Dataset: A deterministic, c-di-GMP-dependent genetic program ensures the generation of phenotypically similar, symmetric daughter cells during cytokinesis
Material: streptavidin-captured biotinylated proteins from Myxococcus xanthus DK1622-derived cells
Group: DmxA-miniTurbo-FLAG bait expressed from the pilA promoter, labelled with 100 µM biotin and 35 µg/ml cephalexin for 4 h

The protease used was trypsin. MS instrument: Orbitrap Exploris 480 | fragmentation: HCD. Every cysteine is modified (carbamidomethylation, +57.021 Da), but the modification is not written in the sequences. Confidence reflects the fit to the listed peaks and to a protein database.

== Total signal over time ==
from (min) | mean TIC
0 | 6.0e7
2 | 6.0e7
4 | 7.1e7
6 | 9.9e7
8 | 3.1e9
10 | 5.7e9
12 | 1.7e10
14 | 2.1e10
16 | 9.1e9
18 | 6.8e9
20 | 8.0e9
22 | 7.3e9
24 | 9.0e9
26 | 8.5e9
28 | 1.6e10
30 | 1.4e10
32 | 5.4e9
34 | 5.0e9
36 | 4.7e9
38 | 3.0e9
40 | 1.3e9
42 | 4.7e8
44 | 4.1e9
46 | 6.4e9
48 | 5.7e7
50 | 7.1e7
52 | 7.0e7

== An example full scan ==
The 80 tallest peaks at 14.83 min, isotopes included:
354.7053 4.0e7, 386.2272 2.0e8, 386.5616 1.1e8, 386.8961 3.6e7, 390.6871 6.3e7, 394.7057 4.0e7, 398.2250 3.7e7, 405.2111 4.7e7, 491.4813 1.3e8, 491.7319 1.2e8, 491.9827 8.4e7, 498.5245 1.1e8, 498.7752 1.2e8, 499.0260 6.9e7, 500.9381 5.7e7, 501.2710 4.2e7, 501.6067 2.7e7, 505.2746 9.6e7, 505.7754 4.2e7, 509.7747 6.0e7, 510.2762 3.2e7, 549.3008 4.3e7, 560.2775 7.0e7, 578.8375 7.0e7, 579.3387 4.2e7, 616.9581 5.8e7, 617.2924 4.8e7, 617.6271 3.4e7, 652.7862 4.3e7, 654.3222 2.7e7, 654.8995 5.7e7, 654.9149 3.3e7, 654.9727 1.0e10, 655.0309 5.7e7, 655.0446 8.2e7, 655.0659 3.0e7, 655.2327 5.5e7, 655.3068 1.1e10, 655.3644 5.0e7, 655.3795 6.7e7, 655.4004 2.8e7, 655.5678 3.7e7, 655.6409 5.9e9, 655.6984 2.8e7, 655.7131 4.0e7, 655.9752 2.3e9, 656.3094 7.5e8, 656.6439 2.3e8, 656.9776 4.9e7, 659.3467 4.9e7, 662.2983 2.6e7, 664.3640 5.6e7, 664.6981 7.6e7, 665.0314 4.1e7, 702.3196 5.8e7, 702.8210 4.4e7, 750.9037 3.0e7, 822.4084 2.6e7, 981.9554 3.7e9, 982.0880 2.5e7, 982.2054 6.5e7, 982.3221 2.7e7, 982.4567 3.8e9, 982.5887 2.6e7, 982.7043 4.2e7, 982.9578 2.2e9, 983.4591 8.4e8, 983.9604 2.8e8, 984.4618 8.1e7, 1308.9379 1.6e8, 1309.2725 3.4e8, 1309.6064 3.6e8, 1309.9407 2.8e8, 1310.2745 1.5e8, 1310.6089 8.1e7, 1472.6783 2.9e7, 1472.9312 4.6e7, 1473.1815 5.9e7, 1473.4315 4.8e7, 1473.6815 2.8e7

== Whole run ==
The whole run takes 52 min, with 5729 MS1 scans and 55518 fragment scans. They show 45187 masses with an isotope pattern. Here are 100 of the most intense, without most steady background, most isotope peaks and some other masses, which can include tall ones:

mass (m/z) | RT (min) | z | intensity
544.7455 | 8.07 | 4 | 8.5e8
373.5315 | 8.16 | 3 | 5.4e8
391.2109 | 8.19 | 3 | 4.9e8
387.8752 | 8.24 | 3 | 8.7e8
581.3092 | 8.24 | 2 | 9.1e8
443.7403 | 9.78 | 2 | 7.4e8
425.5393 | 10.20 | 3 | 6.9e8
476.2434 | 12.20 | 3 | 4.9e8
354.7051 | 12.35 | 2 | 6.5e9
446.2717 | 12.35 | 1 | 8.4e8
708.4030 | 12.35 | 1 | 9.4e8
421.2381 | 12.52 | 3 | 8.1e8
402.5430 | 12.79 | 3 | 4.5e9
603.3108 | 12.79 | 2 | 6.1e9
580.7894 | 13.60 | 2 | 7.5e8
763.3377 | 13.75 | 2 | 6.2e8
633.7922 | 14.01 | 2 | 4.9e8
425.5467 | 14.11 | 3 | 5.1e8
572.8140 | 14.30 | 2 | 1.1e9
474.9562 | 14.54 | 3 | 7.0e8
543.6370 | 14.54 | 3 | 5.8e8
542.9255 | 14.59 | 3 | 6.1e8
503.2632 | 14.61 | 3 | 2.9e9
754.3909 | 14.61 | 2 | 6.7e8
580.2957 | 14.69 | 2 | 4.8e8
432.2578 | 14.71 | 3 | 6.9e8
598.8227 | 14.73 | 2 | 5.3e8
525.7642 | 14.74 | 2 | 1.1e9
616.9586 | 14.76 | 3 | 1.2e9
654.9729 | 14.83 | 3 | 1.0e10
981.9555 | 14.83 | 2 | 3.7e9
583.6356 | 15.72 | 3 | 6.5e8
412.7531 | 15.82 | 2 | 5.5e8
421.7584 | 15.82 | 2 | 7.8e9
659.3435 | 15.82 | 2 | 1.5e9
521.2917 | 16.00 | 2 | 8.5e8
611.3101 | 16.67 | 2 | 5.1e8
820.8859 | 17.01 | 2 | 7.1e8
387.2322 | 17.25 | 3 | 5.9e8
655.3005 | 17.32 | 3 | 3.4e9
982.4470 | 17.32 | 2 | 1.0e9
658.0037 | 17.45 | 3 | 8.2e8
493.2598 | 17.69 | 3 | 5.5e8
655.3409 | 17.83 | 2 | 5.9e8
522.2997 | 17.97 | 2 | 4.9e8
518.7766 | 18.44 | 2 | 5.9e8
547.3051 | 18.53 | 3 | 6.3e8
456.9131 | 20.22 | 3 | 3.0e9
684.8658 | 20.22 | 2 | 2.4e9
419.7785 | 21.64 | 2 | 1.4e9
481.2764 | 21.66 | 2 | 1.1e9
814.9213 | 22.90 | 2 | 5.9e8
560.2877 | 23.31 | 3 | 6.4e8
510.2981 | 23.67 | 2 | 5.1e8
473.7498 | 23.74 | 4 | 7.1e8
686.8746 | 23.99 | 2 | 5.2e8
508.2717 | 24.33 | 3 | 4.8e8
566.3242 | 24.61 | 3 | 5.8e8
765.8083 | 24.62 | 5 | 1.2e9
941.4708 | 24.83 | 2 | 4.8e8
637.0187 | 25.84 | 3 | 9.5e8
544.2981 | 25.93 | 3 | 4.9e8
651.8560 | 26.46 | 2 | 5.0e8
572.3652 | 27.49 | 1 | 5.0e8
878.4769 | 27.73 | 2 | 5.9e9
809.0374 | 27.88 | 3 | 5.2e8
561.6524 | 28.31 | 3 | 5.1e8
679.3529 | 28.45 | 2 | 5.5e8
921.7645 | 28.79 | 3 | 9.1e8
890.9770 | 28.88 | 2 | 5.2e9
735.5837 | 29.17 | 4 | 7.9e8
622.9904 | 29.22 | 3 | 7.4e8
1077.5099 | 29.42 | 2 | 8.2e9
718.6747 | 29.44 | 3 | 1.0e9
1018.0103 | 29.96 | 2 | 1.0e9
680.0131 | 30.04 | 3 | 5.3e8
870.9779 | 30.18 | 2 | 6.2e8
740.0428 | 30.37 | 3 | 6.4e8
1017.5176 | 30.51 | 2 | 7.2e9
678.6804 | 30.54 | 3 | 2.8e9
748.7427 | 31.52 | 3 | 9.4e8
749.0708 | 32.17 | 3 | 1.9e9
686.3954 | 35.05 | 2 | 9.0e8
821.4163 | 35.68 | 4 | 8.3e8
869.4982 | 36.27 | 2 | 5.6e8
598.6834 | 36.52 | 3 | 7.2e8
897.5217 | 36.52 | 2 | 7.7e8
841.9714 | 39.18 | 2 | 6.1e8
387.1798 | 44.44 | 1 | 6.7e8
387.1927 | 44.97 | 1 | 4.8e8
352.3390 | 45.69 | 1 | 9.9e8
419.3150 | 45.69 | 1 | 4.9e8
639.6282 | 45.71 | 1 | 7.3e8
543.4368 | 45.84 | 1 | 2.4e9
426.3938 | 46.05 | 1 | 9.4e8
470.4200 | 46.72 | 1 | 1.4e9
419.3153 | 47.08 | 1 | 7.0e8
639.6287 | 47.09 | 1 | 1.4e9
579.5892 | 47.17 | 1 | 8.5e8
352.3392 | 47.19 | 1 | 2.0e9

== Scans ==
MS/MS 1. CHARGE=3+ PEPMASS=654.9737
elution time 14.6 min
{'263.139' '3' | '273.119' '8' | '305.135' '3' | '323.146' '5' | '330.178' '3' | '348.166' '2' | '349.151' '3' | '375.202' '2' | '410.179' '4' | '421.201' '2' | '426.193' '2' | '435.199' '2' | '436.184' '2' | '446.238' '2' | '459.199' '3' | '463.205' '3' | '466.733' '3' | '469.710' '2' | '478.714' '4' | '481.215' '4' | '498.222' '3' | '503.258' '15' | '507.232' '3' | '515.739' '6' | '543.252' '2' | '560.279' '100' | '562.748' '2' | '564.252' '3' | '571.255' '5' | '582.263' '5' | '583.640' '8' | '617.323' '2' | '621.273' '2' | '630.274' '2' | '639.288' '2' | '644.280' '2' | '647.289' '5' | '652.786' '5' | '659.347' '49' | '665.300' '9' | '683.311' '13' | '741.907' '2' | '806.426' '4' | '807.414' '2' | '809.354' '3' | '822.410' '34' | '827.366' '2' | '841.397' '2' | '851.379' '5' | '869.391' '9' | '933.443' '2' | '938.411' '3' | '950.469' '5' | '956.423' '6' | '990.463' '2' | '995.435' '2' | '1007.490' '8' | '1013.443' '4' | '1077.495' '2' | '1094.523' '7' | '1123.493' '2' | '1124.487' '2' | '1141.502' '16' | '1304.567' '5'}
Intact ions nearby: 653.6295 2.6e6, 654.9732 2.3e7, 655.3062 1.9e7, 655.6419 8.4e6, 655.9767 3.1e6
Ion assignments: 375.20 y3+ +EAR, 446.24 y4+ +A, 503.26 y5+ +G, 560.28 y6+ +G, 659.35 y7+ +V, 330.18 y7++, 822.41 y8+ +Y, 950.47 y9+ +Q, 1007.49 y10+ +G, 1094.52 y11+ +S, 323.15 b3+ +NAH, 410.18 b4+ +S, 481.22 b5+ +A, 582.26 b6+ +T, 683.31 b7+ +T, 869.39 b8+ +W, 435.20 b8++, 956.42 b9+ +S, 478.71 b9++, 1013.44 b10+ +G, 1141.50 b11+ +Q, 571.26 b11++, 1304.57 b12+ +Y, 652.79 b12++, 543.25 y6-NH3+, 933.44 y9-NH3+, 466.73 y9-H2O++, 990.46 y10-NH3+, 1077.50 y11-NH3+, 305.14 b3-H2O+, 463.21 b5-H2O+, 564.25 b6-H2O+, 665.30 b7-H2O+, 851.38 b8-H2O+, 426.19 b8-H2O++, 938.41 b9-H2O+, 469.71 b9-H2O++, 995.44 b10-H2O+, 498.22 b10-H2O++, 1123.49 b11-H2O+, 644.28 b12-NH3++, 841.40 a8+, 263.14 int. YV, 273.12 int. SGQ, 349.15 int. GQY, 436.18 int. SGQY, 459.20 int. WSGQ, 1124.49 b11-H2O+ iso1
Candidate: NAHSATTWSGQYVGGAEAR, probability 0.99
From: Streptavidin (P22629, Streptomyces avidinii), a common contaminant

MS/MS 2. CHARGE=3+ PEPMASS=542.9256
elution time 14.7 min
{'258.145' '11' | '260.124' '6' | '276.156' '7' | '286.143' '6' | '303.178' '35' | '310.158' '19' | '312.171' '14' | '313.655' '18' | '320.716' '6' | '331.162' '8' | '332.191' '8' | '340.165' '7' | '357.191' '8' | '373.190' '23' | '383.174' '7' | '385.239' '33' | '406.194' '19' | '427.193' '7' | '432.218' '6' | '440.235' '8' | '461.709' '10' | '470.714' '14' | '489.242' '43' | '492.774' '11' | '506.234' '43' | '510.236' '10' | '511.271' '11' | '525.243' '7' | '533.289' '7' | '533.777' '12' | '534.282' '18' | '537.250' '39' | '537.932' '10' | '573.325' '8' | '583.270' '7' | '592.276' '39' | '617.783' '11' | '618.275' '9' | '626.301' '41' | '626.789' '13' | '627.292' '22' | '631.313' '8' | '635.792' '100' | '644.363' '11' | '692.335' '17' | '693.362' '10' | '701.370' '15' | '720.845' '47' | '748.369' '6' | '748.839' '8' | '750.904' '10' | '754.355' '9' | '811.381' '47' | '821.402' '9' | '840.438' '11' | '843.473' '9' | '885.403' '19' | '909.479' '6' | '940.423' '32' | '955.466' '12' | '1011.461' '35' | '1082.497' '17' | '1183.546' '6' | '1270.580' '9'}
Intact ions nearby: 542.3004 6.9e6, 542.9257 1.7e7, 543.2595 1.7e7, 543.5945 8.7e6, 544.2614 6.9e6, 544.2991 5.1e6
Ion assignments: 303.18 y2+ +QR, 432.22 y3+ +E, 489.24 y4+ +G, 626.30 y5+ +H, 313.66 y5++, 754.36 y6+ +Q, 811.38 y7+ +G, 406.19 y7++, 940.42 y8+ +E, 470.71 y8++, 1011.46 y9+ +A, 506.23 y9++, 1082.50 y10+ +A, 1183.55 y11+ +T, 592.28 y11++, 1270.58 y12+ +S, 635.79 y12++, 692.34 y13++ +I, 720.85 y14++ +G, 357.19 b3+ +WGI, 461.71 y8-H2O++, 583.27 y11-H2O++, 626.79 y12-H2O++, 537.25 precursor-NH3+++, 258.15 int. GIS, 260.12 int. STA, 331.16 int. STAA
Candidate: WGISTAAEGQHGEQR, probability 0.99
From: 2-oxoisovalerate dehydrogenase subunit alpha (MXAN_4564, Q1D3P1)

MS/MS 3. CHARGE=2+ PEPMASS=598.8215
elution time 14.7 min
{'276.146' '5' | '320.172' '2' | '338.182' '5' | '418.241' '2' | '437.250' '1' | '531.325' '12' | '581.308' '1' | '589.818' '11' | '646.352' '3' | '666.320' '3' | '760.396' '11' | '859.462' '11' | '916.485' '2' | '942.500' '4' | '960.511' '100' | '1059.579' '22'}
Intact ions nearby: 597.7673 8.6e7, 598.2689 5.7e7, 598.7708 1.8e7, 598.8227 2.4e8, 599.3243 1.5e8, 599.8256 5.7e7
Ion assignments: 418.24 y4+, 531.33 y5+ +L, 646.35 y6+ +D, 760.40 y7+ +N, 859.46 y8+ +V, 960.51 y9+ +T, 1059.58 y10+ +V, 338.18 b3+ +HVT, 437.25 b4+ +V, 666.32 b6+ +ND, 942.50 y9-H2O+, 320.17 b3-H2O+, 589.82 precursor-H2O++
Candidate: HVTVNDLSVGR, probability 0.99
From: Alkyl hydroperoxide reductase C (ahpC, Q1DC07)

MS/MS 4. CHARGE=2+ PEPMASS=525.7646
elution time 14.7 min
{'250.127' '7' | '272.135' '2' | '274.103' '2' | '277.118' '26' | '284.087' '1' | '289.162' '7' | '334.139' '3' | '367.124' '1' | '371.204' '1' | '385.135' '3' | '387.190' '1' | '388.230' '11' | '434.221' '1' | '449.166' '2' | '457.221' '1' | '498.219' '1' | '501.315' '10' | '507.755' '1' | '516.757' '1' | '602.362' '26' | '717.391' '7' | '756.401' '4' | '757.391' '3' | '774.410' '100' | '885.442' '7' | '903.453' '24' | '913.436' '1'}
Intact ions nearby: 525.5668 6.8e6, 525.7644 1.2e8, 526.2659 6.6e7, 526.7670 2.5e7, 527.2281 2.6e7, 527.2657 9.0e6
Ion assignments: 289.16 y2+ +NR, 388.23 y3+ +V, 501.32 y4+ +L, 602.36 y5+ +T, 717.39 y6+ +D, 774.41 y7+ +G, 903.45 y8+ +E, 277.12 b2+ +FE, 334.14 b3+ +G, 449.17 b4+ +D, 272.14 y2-NH3+, 371.20 y3-NH3+, 756.40 y7-H2O+, 757.39 y7-NH3+, 885.44 y8-H2O+, 516.76 precursor-H2O++, 274.10 int. GDT, 387.19 int. GDTL
Candidate: FEGDTLVNR, probability 0.99
From: Green fluorescent protein (GFP, P42212, Aequorea victoria)

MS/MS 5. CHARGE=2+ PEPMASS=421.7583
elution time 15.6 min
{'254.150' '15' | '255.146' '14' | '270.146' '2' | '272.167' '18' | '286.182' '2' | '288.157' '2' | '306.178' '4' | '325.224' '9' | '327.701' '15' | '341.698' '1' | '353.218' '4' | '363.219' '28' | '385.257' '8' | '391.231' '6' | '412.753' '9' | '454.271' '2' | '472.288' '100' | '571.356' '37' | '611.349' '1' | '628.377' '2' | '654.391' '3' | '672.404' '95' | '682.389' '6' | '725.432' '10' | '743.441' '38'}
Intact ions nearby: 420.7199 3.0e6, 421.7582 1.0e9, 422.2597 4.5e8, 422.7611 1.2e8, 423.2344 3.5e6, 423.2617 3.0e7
Ion assignments: 385.26 y3+ +LPR, 472.29 y4+ +S, 286.18 y5++ +V, 672.40 y6+ +T, 743.44 y7+ +A, 255.15 y2-NH3+, 654.39 y6-H2O+, 327.70 y6-H2O++, 725.43 y7-H2O+, 363.22 y7-H2O++, 254.15 b3-H2O+, 353.22 b4-H2O+, 412.75 precursor-H2O++, 270.15 int. TVS-H2O, 288.16 int. TVS
Candidate: VATVSLPR, probability 0.99
From: Trypsin (P00761, Sus scrofa), a common contaminant

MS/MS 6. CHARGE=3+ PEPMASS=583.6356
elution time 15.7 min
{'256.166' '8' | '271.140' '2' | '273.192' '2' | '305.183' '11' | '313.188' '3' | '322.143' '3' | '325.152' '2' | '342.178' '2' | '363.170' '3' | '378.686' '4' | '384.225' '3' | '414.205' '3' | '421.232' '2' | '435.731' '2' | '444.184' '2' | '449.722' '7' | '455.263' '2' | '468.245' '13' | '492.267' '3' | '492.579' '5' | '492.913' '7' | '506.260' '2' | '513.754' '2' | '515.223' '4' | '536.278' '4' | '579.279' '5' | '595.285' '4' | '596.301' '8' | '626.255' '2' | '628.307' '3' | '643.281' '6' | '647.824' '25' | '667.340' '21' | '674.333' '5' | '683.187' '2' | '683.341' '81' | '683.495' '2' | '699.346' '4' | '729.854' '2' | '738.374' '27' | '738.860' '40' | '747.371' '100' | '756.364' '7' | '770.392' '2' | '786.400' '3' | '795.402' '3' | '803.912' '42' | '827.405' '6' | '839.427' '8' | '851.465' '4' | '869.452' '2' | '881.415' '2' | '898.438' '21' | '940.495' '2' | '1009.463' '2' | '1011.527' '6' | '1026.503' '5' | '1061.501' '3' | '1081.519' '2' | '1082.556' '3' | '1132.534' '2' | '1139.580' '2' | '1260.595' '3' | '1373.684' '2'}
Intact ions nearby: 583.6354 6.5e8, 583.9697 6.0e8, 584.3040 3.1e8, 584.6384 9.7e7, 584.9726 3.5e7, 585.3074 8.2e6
Ion assignments: 305.18 y3+ +ASK, 468.25 y4+ +Y, 596.30 y5+ +Q, 667.34 y6+ +A, 738.37 y7+ +A, 851.47 y8+ +L, 1081.52 y10+ +DD, 647.82 y12++ +GR, 683.34 y13++ +A, 747.37 y14++ +Q, 803.91 y15++ +I, 536.28 y15+++, 839.43 y16++ +A, 256.17 b3+ +AAI, 384.23 b4+ +Q, 455.26 b5+ +A, 898.44 b9+, 449.72 b9++, 1011.53 b10+ +L, 506.26 b10++, 1082.56 b11+ +A, 579.28 y5-NH3+, 674.33 y13-H2O++, 738.86 y14-NH3++, 795.40 y15-NH3++, 881.42 b9-NH3+, 271.14 int. AAQ, 313.19 int. AIQ, 444.18 int. GRDD
Candidate: AAIQAGRDDLAAQYASK, probability 0.99
From: PspA/IM30 family protein (HNV28_16250, A0A7Y4HL97)

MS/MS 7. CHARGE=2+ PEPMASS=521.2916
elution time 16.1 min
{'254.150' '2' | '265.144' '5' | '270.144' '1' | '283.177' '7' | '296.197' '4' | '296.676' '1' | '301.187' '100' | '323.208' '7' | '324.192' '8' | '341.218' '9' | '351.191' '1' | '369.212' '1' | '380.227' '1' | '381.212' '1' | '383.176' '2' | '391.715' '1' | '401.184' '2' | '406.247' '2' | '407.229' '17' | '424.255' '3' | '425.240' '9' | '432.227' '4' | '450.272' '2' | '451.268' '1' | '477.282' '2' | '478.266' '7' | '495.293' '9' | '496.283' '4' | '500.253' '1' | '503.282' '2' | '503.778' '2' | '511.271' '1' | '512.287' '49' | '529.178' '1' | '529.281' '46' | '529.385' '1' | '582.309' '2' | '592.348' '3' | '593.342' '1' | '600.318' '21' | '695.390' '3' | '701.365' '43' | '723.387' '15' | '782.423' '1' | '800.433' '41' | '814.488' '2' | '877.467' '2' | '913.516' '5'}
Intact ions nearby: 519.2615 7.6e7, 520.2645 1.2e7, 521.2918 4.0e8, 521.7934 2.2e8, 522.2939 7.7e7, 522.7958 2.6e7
Ion assignments: 301.19 y3+ +PGK, 432.23 y4+ +M, 529.28 y5+ +P, 265.14 y5++, 600.32 y6+ +A, 701.37 y7+ +T, 800.43 y8+ +V, 913.52 y9+ +L, 341.22 b3+ +QLV, 283.18 y3-H2O+, 782.42 y8-H2O+, 391.72 y8-H2O++, 323.21 b3-H2O+, 324.19 b3-NH3+, 424.26 b4-H2O+, 425.24 b4-NH3+, 495.29 b5-H2O+, 592.35 b6-H2O+, 723.39 b7-H2O+, 877.47 b9-H2O+, 512.29 precursor-H2O++, 270.14 int. TAP, 369.21 int. VTAP, 383.18 int. PMPG, 401.18 int. TAPM
Candidate: QLVTAPMPGK, probability 0.99
From: Biotin/lipoic acid binding domain protein (MXAN_1110, Q1DDA3)

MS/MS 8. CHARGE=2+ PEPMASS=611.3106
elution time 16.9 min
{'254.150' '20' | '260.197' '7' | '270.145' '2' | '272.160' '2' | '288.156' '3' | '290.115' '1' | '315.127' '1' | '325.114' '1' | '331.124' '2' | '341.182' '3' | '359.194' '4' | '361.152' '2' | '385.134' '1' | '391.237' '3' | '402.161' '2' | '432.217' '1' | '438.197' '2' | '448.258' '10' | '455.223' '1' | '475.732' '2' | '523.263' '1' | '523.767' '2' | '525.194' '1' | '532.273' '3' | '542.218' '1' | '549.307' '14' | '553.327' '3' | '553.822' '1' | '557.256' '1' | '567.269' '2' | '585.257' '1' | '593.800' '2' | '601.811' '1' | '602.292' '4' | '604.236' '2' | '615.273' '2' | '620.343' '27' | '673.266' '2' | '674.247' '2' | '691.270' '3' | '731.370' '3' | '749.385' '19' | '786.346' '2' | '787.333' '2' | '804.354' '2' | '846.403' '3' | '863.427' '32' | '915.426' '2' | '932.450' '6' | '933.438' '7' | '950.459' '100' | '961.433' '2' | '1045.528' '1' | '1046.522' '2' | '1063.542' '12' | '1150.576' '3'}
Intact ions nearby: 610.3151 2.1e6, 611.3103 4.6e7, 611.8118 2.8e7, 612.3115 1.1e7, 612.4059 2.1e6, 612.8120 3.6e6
Ion assignments: 260.20 y2+ +IK, 391.24 y3+ +M, 448.26 y4+ +G, 549.31 y5+ +T, 620.34 y6+ +A, 749.39 y7+ +E, 863.43 y8+ +N, 432.22 y8++, 950.46 y9+ +S, 475.73 y9++, 1063.54 y10+ +I, 532.27 y10++, 1150.58 y11+ +S, 272.16 b3+ +ASI, 359.19 b4+ +S, 731.37 y7-H2O+, 846.40 y8-NH3+, 932.45 y9-H2O+, 933.44 y9-NH3+, 1045.53 y10-H2O+, 1046.52 y10-NH3+, 523.77 y10-NH3++, 254.15 b3-H2O+, 341.18 b4-H2O+, 455.22 b5-H2O+, 270.15 int. SIS-H2O, 288.16 int. SIS, 290.12 int. TGM, 315.13 int. NEA, 331.12 int. SNE, 361.15 int. ATGM, 402.16 int. SNEA
Candidate: ASISNEATGMIK, probability 0.99
From: Dihydrolipoyl dehydrogenase (lpdA, Q1D4M9)

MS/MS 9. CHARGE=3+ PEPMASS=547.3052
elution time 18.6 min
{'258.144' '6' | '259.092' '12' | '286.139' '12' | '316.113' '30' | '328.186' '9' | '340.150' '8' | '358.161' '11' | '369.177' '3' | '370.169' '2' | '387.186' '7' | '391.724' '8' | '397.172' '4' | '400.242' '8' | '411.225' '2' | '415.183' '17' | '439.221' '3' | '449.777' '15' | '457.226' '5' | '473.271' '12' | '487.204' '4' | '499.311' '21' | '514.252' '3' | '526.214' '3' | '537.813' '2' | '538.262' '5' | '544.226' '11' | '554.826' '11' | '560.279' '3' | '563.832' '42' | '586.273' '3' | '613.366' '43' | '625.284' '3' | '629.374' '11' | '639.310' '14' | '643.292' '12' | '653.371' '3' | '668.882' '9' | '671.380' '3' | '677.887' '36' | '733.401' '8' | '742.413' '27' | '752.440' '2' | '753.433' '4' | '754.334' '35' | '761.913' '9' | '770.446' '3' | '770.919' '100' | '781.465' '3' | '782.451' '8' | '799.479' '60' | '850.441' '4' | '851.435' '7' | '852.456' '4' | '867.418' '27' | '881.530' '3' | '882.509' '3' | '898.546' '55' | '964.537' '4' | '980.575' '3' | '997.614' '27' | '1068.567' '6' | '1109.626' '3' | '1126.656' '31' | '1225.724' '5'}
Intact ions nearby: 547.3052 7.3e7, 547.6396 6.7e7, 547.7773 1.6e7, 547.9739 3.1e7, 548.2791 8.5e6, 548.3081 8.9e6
Ion assignments: 473.27 y4+, 629.37 y5+ +R, 799.48 y7+ +GL, 400.24 y7++, 898.55 y8+ +V, 449.78 y8++, 997.61 y9+ +V, 499.31 y9++, 1126.66 y10+ +E, 563.83 y10++, 1225.72 y11+ +V, 613.37 y11++, 677.89 y12++ +E, 742.41 y13++ +E, 770.92 y14++ +G, 286.14 b3+ +VGE, 415.18 b4+ +E, 514.25 b5+ +V, 643.29 b6+ +E, 781.47 y7-H2O+, 782.45 y7-NH3+, 1109.63 y10-NH3+, 554.83 y10-H2O++, 668.88 y12-H2O++, 733.40 y13-H2O++, 761.91 y14-H2O++, 397.17 b4-H2O+, 625.28 b6-H2O+, 258.14 a3+, 387.19 a4+, 259.09 int. EE, 316.11 int. GEE, 328.19 int. VEV, 340.15 int. EEV-H2O, 358.16 int. EEV, 457.23 int. EVEV, 487.20 int. EEVE
Candidate: VGEEVEVVGLRPTQK, probability 0.99
From: Elongation factor Tu 2 (tuf2, Q1D776) (or a close relative)
Looks chimeric with: AGVIDTSEFR (2+, m/z 547.78): 538.26 y4+, 639.31 y5+, 754.33 y6+, 867.42 y7+

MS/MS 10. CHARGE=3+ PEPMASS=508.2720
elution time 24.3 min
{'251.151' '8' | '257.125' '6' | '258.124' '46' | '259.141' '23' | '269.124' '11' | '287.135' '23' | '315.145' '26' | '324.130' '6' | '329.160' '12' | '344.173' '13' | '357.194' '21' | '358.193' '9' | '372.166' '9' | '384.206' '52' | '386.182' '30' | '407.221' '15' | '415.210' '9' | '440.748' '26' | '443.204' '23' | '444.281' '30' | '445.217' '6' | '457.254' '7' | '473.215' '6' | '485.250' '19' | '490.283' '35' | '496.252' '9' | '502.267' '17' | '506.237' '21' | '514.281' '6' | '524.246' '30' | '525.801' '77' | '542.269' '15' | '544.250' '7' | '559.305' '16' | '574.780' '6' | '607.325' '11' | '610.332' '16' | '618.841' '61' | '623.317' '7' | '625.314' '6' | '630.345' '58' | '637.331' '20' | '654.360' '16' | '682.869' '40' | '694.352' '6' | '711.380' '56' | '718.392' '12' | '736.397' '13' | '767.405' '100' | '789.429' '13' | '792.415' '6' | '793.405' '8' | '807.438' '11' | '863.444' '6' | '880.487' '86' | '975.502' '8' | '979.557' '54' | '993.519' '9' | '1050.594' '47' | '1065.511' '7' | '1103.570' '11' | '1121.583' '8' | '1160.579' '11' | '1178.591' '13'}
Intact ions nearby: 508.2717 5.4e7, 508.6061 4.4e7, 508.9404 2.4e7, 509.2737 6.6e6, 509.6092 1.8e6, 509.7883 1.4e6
Ion assignments: 444.28 y4+, 559.31 y5+ +D, 630.35 y6+ +A, 767.41 y7+ +H, 384.21 y7++, 880.49 y8+ +I, 440.75 y8++, 979.56 y9+ +V, 490.28 y9++, 1050.59 y10+ +A, 525.80 y10++, 618.84 y11++ +W, 654.36 y12++ +A, 682.87 y13++ +G, 711.38 y14++ +G, 287.14 b4+, 473.22 b5+ +W, 544.25 b6+ +A, 610.33 y11-NH3++, 269.12 b4-H2O+, 625.31 b7-H2O+, 574.78 b12-H2O++, 259.14 a4+, 445.22 a5+, 502.27 precursor-H2O+++, 251.15 int. IH, 258.12 int. AW, 315.15 int. GAW, 324.13 int. HAD, 329.16 int. AWA, 357.19 int. WAV, 372.17 int. GGAW, 386.18 int. GAWA
Candidate: TGGAWAVIHADSLPK, probability 0.99
From: NADH-quinone oxidoreductase subunit C (nuoC, A0A4Y6CT84)

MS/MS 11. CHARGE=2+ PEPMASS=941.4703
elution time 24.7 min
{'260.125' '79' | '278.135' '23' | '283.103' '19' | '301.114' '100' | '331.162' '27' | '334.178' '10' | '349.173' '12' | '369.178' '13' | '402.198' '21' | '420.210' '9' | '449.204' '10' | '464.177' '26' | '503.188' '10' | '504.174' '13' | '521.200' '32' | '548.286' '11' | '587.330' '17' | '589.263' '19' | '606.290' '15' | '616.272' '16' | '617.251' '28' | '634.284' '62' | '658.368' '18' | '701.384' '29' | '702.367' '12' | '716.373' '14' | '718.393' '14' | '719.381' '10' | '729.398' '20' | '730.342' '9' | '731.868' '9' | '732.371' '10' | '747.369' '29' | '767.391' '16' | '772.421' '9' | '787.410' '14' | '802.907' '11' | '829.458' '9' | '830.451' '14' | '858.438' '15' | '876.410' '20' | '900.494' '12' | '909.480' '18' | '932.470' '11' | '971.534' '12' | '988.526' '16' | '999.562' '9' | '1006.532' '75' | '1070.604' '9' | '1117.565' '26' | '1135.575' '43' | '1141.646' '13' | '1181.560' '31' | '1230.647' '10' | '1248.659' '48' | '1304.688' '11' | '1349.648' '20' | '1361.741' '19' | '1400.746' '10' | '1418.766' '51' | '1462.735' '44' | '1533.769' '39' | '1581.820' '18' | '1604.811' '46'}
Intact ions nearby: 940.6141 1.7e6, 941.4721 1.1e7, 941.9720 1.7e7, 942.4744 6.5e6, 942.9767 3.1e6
Ion assignments: 278.14 y3+ +TGT, 349.17 y4+ +A, 420.21 y5+ +A, 701.38 y8+ +PAI, 772.42 y9+ +A, 909.48 y10+ +H, 1006.53 y11+ +P, 1135.58 y12+ +E, 1248.66 y13+ +I, 1361.74 y14+ +L, 1418.77 y15+ +G, 1581.82 y16+ +Y, 301.11 b3+ +DGQ, 464.18 b4+ +Y, 521.20 b5+ +G, 634.28 b6+ +L, 747.37 b7+ +I, 876.41 b8+ +E, 1181.56 b11+ +PHA, 1349.65 b13+ +PA, 1462.74 b14+ +I, 731.87 b14++, 1533.77 b15+ +A, 767.39 b15++, 1604.81 b16+ +A, 802.91 b16++, 260.13 y3-H2O+, 331.16 y4-H2O+, 402.20 y5-H2O+, 988.53 y11-H2O+, 1117.57 y12-H2O+, 1230.65 y13-H2O+, 1400.75 y15-H2O+, 283.10 b3-H2O+, 503.19 b5-H2O+, 504.17 b5-NH3+, 616.27 b6-H2O+, 617.25 b6-NH3+, 730.34 b7-NH3+, 606.29 a6+, 932.47 precursor-H2O++, 334.18 int. YGL, 587.33 int. PHAPAI, 732.37 b14++ iso1
Candidate: DGQYGLIEPHAPAIAATGT, probability 0.99
From: Ribosome hibernation promoting factor (raiA, A0A7Y4MNJ1)

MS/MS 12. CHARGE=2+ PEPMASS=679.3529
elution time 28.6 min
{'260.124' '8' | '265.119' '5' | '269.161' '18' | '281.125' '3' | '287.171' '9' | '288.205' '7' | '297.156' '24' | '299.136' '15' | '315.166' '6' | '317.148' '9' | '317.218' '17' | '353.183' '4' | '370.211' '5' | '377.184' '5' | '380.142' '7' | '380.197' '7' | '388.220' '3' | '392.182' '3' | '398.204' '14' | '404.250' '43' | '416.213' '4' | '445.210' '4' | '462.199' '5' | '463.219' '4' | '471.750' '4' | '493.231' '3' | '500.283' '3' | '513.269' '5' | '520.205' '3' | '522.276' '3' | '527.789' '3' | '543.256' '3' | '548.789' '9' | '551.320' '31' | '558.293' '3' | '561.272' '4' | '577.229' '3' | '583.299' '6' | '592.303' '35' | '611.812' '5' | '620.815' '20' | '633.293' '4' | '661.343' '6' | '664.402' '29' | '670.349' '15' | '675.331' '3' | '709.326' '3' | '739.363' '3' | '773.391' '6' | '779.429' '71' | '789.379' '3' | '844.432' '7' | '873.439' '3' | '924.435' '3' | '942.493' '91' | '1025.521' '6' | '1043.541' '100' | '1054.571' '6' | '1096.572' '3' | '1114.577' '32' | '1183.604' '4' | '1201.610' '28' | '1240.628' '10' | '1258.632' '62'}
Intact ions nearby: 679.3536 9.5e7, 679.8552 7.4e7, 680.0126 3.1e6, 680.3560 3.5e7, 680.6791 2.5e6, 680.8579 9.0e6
Ion assignments: 317.22 y3+ +LGK, 404.25 y4+ +S, 551.32 y5+ +F, 664.40 y6+ +L, 779.43 y7+ +D, 942.49 y8+ +Y, 471.75 y8++, 1043.54 y9+ +T, 522.28 y9++, 1114.58 y10+ +A, 1201.61 y11+ +S, 1258.63 y12+ +G, 315.17 b4+, 416.21 b5+ +T, 1025.52 y9-H2O+, 513.27 y9-H2O++, 1096.57 y10-H2O+, 548.79 y10-H2O++, 1183.60 y11-H2O+, 592.30 y11-H2O++, 1240.63 y12-H2O+, 620.82 y12-H2O++, 297.16 b4-H2O+, 398.20 b5-H2O+, 561.27 b6-H2O+, 789.38 b8-H2O+, 287.17 a4+, 388.22 a5+, 670.35 precursor-H2O++, 260.12 int. SAT, 265.12 int. TY, 317.15 int. GSAT, 380.14 int. TYD, 392.18 int. YDL, 463.22 int. DLFS, 493.23 int. TYDL
Candidate: VGSATYDLFSLGK, probability 0.99
From: Aconitate hydratase (acnA, Q1DCK3)

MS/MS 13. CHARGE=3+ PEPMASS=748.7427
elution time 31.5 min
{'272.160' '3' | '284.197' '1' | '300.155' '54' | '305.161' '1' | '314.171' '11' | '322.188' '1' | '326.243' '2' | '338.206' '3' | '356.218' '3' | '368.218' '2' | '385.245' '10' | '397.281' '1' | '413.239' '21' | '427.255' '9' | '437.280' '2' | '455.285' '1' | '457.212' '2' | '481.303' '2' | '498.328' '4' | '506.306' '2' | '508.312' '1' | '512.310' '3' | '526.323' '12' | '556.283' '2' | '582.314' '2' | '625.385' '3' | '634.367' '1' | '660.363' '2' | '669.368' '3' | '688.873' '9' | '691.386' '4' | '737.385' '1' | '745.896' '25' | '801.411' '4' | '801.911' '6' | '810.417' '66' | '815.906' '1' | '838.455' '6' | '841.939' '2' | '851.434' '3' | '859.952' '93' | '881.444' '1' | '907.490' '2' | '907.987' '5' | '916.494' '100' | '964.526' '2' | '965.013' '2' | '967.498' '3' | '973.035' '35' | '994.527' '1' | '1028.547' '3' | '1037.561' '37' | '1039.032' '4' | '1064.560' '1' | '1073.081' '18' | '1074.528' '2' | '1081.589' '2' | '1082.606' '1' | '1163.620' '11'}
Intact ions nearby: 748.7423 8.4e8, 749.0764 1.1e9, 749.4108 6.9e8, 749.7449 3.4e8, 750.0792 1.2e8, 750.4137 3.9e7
Ion assignments: 322.19 y2+ +FR, 506.31 y4+ +AL, 634.37 y5+ +Q, 691.39 y6+ +G, 838.46 y7+ +F, 967.50 y8+ +E, 1163.62 y10+ +PV, 582.31 y10++, 660.36 y11++ +R, 688.87 y12++ +G, 745.90 y13++ +N, 810.42 y14++ +E, 859.95 y15++ +V, 916.49 y16++ +L, 973.04 y17++ +I, 1037.56 y18++ +E, 1073.08 y19++ +A, 300.16 b3+ +VAE, 413.24 b4+ +I, 526.32 b5+ +L, 625.39 b6+ +V, 1081.59 b10+, 305.16 y2-NH3+, 737.39 y13-NH3++, 801.41 y14-H2O++, 801.91 y14-NH3++, 907.99 y16-NH3++, 964.53 y17-NH3++, 1028.55 y18-H2O++, 508.31 b5-H2O+, 907.49 b9-H2O+, 272.16 a3+, 385.25 a4+, 498.33 a5+, 314.17 int. AEI, 326.24 int. ILV, 338.21 int. EIL-H2O, 356.22 int. EIL, 427.26 int. AEIL, 455.29 int. EILV, 457.21 int. ENGR
Candidate: VAEILVENGRPVEFGQALFR, probability 0.99
From: Biotin carboxyl carrier protein of acetyl-CoA carboxylase (accB, Q1D0B8)

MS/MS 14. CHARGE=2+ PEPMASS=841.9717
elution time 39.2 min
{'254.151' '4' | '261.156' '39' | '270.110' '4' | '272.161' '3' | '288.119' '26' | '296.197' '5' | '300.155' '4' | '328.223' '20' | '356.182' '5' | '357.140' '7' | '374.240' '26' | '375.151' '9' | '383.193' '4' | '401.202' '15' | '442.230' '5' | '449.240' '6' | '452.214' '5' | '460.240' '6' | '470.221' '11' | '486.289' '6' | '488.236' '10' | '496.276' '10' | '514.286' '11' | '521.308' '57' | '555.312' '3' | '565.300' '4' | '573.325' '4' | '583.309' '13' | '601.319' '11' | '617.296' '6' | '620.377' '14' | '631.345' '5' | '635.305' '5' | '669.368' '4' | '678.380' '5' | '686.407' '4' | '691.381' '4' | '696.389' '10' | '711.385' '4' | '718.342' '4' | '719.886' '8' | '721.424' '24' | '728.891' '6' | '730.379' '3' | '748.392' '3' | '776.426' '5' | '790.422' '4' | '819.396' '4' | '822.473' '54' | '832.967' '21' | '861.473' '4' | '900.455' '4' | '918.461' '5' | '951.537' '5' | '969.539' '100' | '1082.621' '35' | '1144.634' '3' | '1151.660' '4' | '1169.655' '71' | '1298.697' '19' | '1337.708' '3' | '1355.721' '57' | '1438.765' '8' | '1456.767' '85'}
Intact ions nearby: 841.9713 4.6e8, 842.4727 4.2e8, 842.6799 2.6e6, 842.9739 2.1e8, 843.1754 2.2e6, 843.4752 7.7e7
Ion assignments: 261.16 y2+ +NK, 374.24 y3+ +L, 521.31 y4+ +F, 620.38 y5+ +V, 721.42 y6+ +T, 822.47 y7+ +T, 969.54 y8+ +F, 1082.62 y9+ +L, 1169.66 y10+ +S, 1298.70 y11+ +E, 1355.72 y12+ +G, 1456.77 y13+ +T, 728.89 y13++, 328.22 b3+ +LLT, 514.29 b5+ +GE, 601.32 b6+ +S, 861.47 b8+ +LF, 951.54 y8-H2O+, 1337.71 y12-H2O+, 1438.77 y13-H2O+, 719.89 y13-H2O++, 776.43 y14-H2O++, 496.28 b5-H2O+, 583.31 b6-H2O+, 696.39 b7-H2O+, 1144.63 b11-H2O+, 486.29 a5+, 573.33 a6+, 832.97 precursor-H2O++, 254.15 int. LTG-H2O, 270.11 int. TGE-H2O, 272.16 int. LTG, 288.12 int. TGE, 375.15 int. TGES, 401.20 int. LTGE, 449.24 int. SLFT
Candidate: LLTGESLFTTVFLNK, probability 0.99
From: TIGR00266 family protein (MXAN_0412, Q1DF90)

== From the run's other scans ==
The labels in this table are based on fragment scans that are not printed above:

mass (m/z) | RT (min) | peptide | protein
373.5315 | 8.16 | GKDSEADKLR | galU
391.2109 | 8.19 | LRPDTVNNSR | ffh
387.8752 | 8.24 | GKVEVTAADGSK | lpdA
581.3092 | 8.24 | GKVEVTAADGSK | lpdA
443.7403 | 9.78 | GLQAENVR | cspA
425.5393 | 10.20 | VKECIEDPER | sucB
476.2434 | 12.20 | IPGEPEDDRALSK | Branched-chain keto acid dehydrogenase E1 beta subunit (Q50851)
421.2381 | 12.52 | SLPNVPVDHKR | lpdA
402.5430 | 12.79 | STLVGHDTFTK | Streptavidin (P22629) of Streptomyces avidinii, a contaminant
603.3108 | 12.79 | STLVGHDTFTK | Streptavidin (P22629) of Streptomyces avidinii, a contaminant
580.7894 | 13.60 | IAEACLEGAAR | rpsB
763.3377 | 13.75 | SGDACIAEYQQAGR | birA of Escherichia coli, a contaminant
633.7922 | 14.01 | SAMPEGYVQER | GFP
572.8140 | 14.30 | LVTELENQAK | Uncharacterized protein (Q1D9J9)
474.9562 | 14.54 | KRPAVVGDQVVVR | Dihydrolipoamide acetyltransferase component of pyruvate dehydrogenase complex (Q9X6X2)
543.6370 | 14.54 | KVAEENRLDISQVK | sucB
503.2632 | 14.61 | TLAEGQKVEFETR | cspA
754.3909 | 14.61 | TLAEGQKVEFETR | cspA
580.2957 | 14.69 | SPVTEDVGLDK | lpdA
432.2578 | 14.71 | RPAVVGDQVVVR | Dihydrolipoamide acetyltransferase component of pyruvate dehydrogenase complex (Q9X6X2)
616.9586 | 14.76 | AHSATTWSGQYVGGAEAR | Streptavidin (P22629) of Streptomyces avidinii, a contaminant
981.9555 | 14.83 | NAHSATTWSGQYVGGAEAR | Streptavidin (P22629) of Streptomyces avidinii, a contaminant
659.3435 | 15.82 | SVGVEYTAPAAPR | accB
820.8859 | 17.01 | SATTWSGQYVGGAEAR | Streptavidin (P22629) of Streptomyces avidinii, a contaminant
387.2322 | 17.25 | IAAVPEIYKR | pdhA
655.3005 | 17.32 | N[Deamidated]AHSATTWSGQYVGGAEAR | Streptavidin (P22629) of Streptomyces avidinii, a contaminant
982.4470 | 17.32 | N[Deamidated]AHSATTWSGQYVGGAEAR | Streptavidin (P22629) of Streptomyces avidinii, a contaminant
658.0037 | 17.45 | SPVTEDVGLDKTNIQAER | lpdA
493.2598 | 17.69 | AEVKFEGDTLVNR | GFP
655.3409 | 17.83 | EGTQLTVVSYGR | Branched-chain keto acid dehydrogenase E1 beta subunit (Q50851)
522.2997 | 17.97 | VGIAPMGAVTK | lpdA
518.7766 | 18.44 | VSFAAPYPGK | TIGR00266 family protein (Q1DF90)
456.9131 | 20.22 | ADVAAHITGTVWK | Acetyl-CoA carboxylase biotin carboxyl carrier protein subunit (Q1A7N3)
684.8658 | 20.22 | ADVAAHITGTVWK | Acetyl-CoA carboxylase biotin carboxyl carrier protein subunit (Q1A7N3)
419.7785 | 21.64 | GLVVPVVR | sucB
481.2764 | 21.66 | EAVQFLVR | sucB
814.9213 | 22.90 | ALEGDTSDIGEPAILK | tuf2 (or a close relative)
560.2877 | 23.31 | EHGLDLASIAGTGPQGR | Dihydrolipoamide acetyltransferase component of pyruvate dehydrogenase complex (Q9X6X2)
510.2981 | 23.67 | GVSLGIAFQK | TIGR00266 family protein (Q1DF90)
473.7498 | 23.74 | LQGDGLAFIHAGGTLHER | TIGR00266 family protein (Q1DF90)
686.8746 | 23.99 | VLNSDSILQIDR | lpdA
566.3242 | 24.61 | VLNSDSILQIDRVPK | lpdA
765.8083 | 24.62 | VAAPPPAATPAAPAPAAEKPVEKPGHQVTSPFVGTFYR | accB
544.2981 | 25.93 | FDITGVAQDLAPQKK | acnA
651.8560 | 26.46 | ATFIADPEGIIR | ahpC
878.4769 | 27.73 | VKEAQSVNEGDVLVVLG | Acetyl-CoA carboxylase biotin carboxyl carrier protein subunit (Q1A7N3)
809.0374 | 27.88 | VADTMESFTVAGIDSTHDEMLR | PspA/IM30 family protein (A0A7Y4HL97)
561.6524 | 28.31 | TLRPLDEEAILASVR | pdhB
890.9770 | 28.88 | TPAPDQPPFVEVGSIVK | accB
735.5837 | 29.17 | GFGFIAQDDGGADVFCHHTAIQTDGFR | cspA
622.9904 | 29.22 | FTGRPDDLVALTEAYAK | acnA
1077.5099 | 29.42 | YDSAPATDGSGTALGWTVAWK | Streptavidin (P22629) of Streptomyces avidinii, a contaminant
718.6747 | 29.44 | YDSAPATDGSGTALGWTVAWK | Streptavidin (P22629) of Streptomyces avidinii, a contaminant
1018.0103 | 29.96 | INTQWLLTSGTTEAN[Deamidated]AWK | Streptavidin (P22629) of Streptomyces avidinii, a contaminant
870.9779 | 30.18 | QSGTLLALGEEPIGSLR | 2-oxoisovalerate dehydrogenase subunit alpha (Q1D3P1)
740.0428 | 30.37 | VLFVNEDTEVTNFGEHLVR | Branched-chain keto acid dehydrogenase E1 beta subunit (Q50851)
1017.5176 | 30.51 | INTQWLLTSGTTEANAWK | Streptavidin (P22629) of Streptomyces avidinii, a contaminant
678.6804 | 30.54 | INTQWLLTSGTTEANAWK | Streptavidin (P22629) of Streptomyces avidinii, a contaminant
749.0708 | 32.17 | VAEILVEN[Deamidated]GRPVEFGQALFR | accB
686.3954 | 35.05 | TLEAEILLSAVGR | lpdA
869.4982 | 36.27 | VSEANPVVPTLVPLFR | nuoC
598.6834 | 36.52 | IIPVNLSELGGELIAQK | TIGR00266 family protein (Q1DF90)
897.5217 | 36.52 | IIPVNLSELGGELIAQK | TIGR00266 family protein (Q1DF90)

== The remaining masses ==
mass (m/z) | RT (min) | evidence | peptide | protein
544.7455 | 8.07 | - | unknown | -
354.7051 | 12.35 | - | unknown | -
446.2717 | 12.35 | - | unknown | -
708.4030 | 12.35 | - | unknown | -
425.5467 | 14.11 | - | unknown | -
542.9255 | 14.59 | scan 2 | WGISTAAEGQHGEQR | 2-oxoisovalerate dehydrogenase subunit alpha (Q1D3P1)
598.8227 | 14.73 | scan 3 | HVTVNDLSVGR | ahpC
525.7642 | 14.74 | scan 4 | FEGDTLVNR | GFP
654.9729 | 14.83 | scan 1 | NAHSATTWSGQYVGGAEAR | Streptavidin (P22629) of Streptomyces avidinii, a contaminant
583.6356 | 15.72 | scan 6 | AAIQAGRDDLAAQYASK | PspA/IM30 family protein (A0A7Y4HL97)
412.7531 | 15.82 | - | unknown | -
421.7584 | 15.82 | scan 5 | VATVSLPR | Trypsin (P00761) of Sus scrofa, a contaminant
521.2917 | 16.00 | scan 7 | QLVTAPMPGK | Biotin/lipoic acid binding domain protein (Q1DDA3)
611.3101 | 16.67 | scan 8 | ASISNEATGMIK | lpdA
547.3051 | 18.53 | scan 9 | VGEEVEVVGLRPTQK | tuf2 (or a close relative)
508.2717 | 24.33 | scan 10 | TGGAWAVIHADSLPK | nuoC
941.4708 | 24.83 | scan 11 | DGQYGLIEPHAPAIAATGT | raiA
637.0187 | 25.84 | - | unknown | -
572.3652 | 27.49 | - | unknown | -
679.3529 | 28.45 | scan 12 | VGSATYDLFSLGK | acnA
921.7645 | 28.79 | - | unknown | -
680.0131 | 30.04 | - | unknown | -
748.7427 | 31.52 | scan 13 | VAEILVENGRPVEFGQALFR | accB
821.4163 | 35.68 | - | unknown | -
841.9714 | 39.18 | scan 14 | LLTGESLFTTVFLNK | TIGR00266 family protein (Q1DF90)
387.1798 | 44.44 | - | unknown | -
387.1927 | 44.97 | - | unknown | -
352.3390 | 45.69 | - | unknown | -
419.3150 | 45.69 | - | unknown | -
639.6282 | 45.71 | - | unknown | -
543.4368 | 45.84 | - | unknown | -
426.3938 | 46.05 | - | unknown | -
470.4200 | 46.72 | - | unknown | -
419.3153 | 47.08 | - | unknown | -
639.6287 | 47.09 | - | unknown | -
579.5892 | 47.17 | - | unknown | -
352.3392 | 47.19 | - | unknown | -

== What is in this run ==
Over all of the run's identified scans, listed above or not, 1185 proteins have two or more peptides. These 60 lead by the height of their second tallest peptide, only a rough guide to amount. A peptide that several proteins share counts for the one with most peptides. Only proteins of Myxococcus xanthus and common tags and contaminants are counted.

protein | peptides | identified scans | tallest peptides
Streptavidin (P22629, Streptomyces avidinii), a common contaminant | 58 | 1205 | 1.0e10 8.2e9 7.2e9
Acetyl-CoA carboxylase biotin carboxyl carrier protein subunit (BHS09_27985, Q1A7N3) | 17 | 287 | 5.9e9 3.0e9 4.4e8
Biotin carboxyl carrier protein of acetyl-CoA carboxylase (accB, Q1D0B8) | 62 | 257 | 5.2e9 1.9e9 1.5e9
Dihydrolipoyllysine-residue succinyltransferase component of 2-oxoglutarate dehydrogenase complex (sucB, Q1CZK2) | 62 | 407 | 1.4e9 1.1e9 6.9e8
Dihydrolipoyl dehydrogenase (lpdA, Q1D4M9) | 56 | 493 | 9.1e8 9.0e8 8.2e8
Cold-shock protein (cspA, Q9ZFK9) | 13 | 103 | 2.9e9 7.9e8 7.4e8
TIGR00266 family protein (MXAN_0412, Q1DF90) | 47 | 260 | 7.7e8 7.1e8 6.1e8
Dihydrolipoamide acetyltransferase component of pyruvate dehydrogenase complex (Q9X6X2) | 46 | 361 | 7.0e8 6.9e8 6.4e8
2-oxoisovalerate dehydrogenase subunit alpha (MXAN_4564, Q1D3P1) | 32 | 246 | 6.2e8 6.1e8 4.6e8
Elongation factor Tu 2 (tuf2, Q1D776) | 61 | 342 | 6.3e8 5.9e8 3.6e8
Branched-chain keto acid dehydrogenase E1 beta subunit (Q50851) | 36 | 230 | 7.6e8 5.9e8 4.9e8
Green fluorescent protein (GFP, P42212, Aequorea victoria) | 22 | 134 | 1.1e9 5.6e8 5.5e8
Aconitate hydratase (acnA, Q1DCK3) | 83 | 576 | 7.4e8 5.5e8 4.9e8
PspA/IM30 family protein (HNV28_16250, A0A7Y4HL97) | 36 | 220 | 6.5e8 5.2e8 4.0e8
Alkyl hydroperoxide reductase C (ahpC, Q1DC07) | 28 | 102 | 5.3e8 5.0e8 3.1e8
NADH-quinone oxidoreductase subunit C (nuoC, A0A4Y6CT84) | 34 | 137 | 5.6e8 4.8e8 4.6e8
Bifunctional ligase/repressor BirA (birA, P06709, Escherichia coli), a common contaminant | 28 | 100 | 6.2e8 4.7e8 3.0e8
Trypsin (P00761, Sus scrofa), a common contaminant | 17 | 69 | 7.8e9 4.7e8 1.4e8
exoribonuclease II (MXAN_0024, Q1DGB6) | 54 | 246 | 4.7e8 4.2e8 4.0e8
Pyruvate dehydrogenase beta subunit (pdhB, Q6ZZC5) | 25 | 123 | 5.1e8 4.0e8 3.9e8
Biotin/lipoic acid binding domain protein (MXAN_1110, Q1DDA3) | 21 | 100 | 8.5e8 3.9e8 3.0e8
Acetyltransferase component of pyruvate dehydrogenase complex (pdhC, Q1D8Y6) | 37 | 145 | 4.6e8 3.8e8 3.6e8
Oxidoreductase, aldo/keto reductase family (MXAN_7043, Q1CWR7) | 33 | 136 | 4.4e8 3.6e8 2.3e8
Uncharacterized protein (MXAN_2454, Q1D9J9) | 18 | 81 | 1.1e9 3.6e8 2.0e8
NADH-quinone oxidoreductase subunit D (nuoD, Q1D8S7) | 42 | 173 | 3.6e8 3.5e8 3.2e8
Small ribosomal subunit protein uS2 (rpsB, Q1D1H9) | 36 | 137 | 7.5e8 3.4e8 3.2e8
Co-chaperonin GroES (groES, Q1D2S2) | 15 | 63 | 3.8e8 3.3e8 1.2e8
Cyclic nucleotide-binding domain protein (MXAN_6248, Q1CYZ6) | 44 | 179 | 3.1e8 3.1e8 2.8e8
Pyruvate dehydrogenase E1 component subunit alpha (pdhA, Q1D8Y8) | 37 | 191 | 5.9e8 2.9e8 2.8e8
Deoxyribose-phosphate aldolase (deoC, Q1D0G6) | 19 | 140 | 4.6e8 2.9e8 2.9e8
Regulatory protein, FmdB family (MXAN_3699, Q1D637) | 14 | 47 | 4.2e8 2.9e8 2.3e8
Stp1/IreP family PP2C-type Ser/Thr phosphatase (HNV28_02915, A0A4Y6CC28) | 37 | 119 | 3.9e8 2.8e8 2.2e8
ATP synthase subunit beta (atpD, Q1CX36) | 58 | 172 | 2.9e8 2.6e8 2.1e8
STAS/SEC14 domain-containing protein (MXAN_7297, Q1CW13) | 15 | 56 | 3.0e8 2.5e8 8.8e7
Methylenetetrahydrofolate--tRNA-(uracil-5-)-methyltransferase TrmFO (trmFO, Q9S449) | 41 | 114 | 2.9e8 2.3e8 1.0e8
PrkA protein (prkA, Q1D060) | 64 | 166 | 2.5e8 2.1e8 2.0e8
Phosphoglucosamine mutase (glmM, Q1D498) | 29 | 72 | 2.8e8 2.1e8 9.9e7
Polyhydroxyalkanoic acid system protein (BHS09_20360, A0AA46SHC4) | 13 | 42 | 2.1e8 2.0e8 1.4e8
Elongation factor G 1 (fusA1, Q1D9P5) | 68 | 242 | 3.6e8 1.9e8 1.8e8
Propionyl-CoA carboxylase beta chain (pccB, Q1DDA0) | 37 | 150 | 2.3e8 1.9e8 1.7e8
4-hydroxyphenylpyruvate dioxygenase (hppD, Q1D8M0) | 35 | 121 | 2.6e8 1.9e8 1.5e8
Elongation factor Ts (tsf, Q1D1I0) | 30 | 114 | 2.5e8 1.9e8 1.5e8
Ribosome hibernation promoting factor (raiA, A0A7Y4MNJ1) | 18 | 113 | 4.8e8 1.9e8 1.8e8
Alanine dehydrogenase (aldA, O68519) | 22 | 78 | 4.2e8 1.8e8 1.7e8
Keratin, type II cytoskeletal 1 (KRT1, P04264, Homo sapiens), a common contaminant | 47 | 130 | 1.8e8 1.7e8 1.7e8
Citrate synthase (HNV28_02075, A0A7Y4IEF4) | 28 | 118 | 2.3e8 1.7e8 1.6e8
Probable transaldolase (tal, Q1CZW4) | 23 | 91 | 3.1e8 1.7e8 1.4e8
Molybdopterin oxidoreductase, iron-sulfur binding subunit (MXAN_6079, Q1CZF9) | 75 | 252 | 3.2e8 1.6e8 1.1e8
NifU family protein (MXAN_6021, Q1CZL7) | 10 | 28 | 3.3e8 1.6e8 1.1e8
histidine kinase (MXAN_0612, Q1DEP3) | 41 | 191 | 2.0e8 1.5e8 1.5e8
Signal recognition particle protein (ffh, Q1D2W0) | 45 | 148 | 4.9e8 1.5e8 1.1e8
Tetratricopeptide repeat protein (MXAN_3218, Q1D7F6) | 28 | 110 | 1.6e8 1.5e8 1.5e8
Nucleoside diphosphate kinase (ndk, P15266) | 14 | 51 | 1.7e8 1.5e8 1.4e8
Iron-chelator utilization protein (MXAN_3639, Q1D697) | 18 | 55 | 1.5e8 1.4e8 1.2e8
Oxidoreductase, aldo/keto reductase family (MXAN_4003, Q1D590) | 24 | 49 | 1.4e8 1.4e8 8.1e7
Myo-inositol-1-phosphate synthase (MXAN_0452, Q1DF51) | 42 | 125 | 3.3e8 1.3e8 7.6e7
Acetyl-coenzyme A synthetase (acsA, Q1D984) | 41 | 139 | 1.3e8 1.2e8 8.0e7
ATP synthase subunit alpha (atpA, Q07405) | 35 | 106 | 1.7e8 1.2e8 1.2e8
Phosphomethylpyrimidine synthase (thiC, Q1D4L3) | 37 | 103 | 1.7e8 1.2e8 1.2e8
Homogentisate 1,2-dioxygenase (hmgA, Q1D8L9) | 17 | 100 | 1.5e8 1.2e8 1.2e8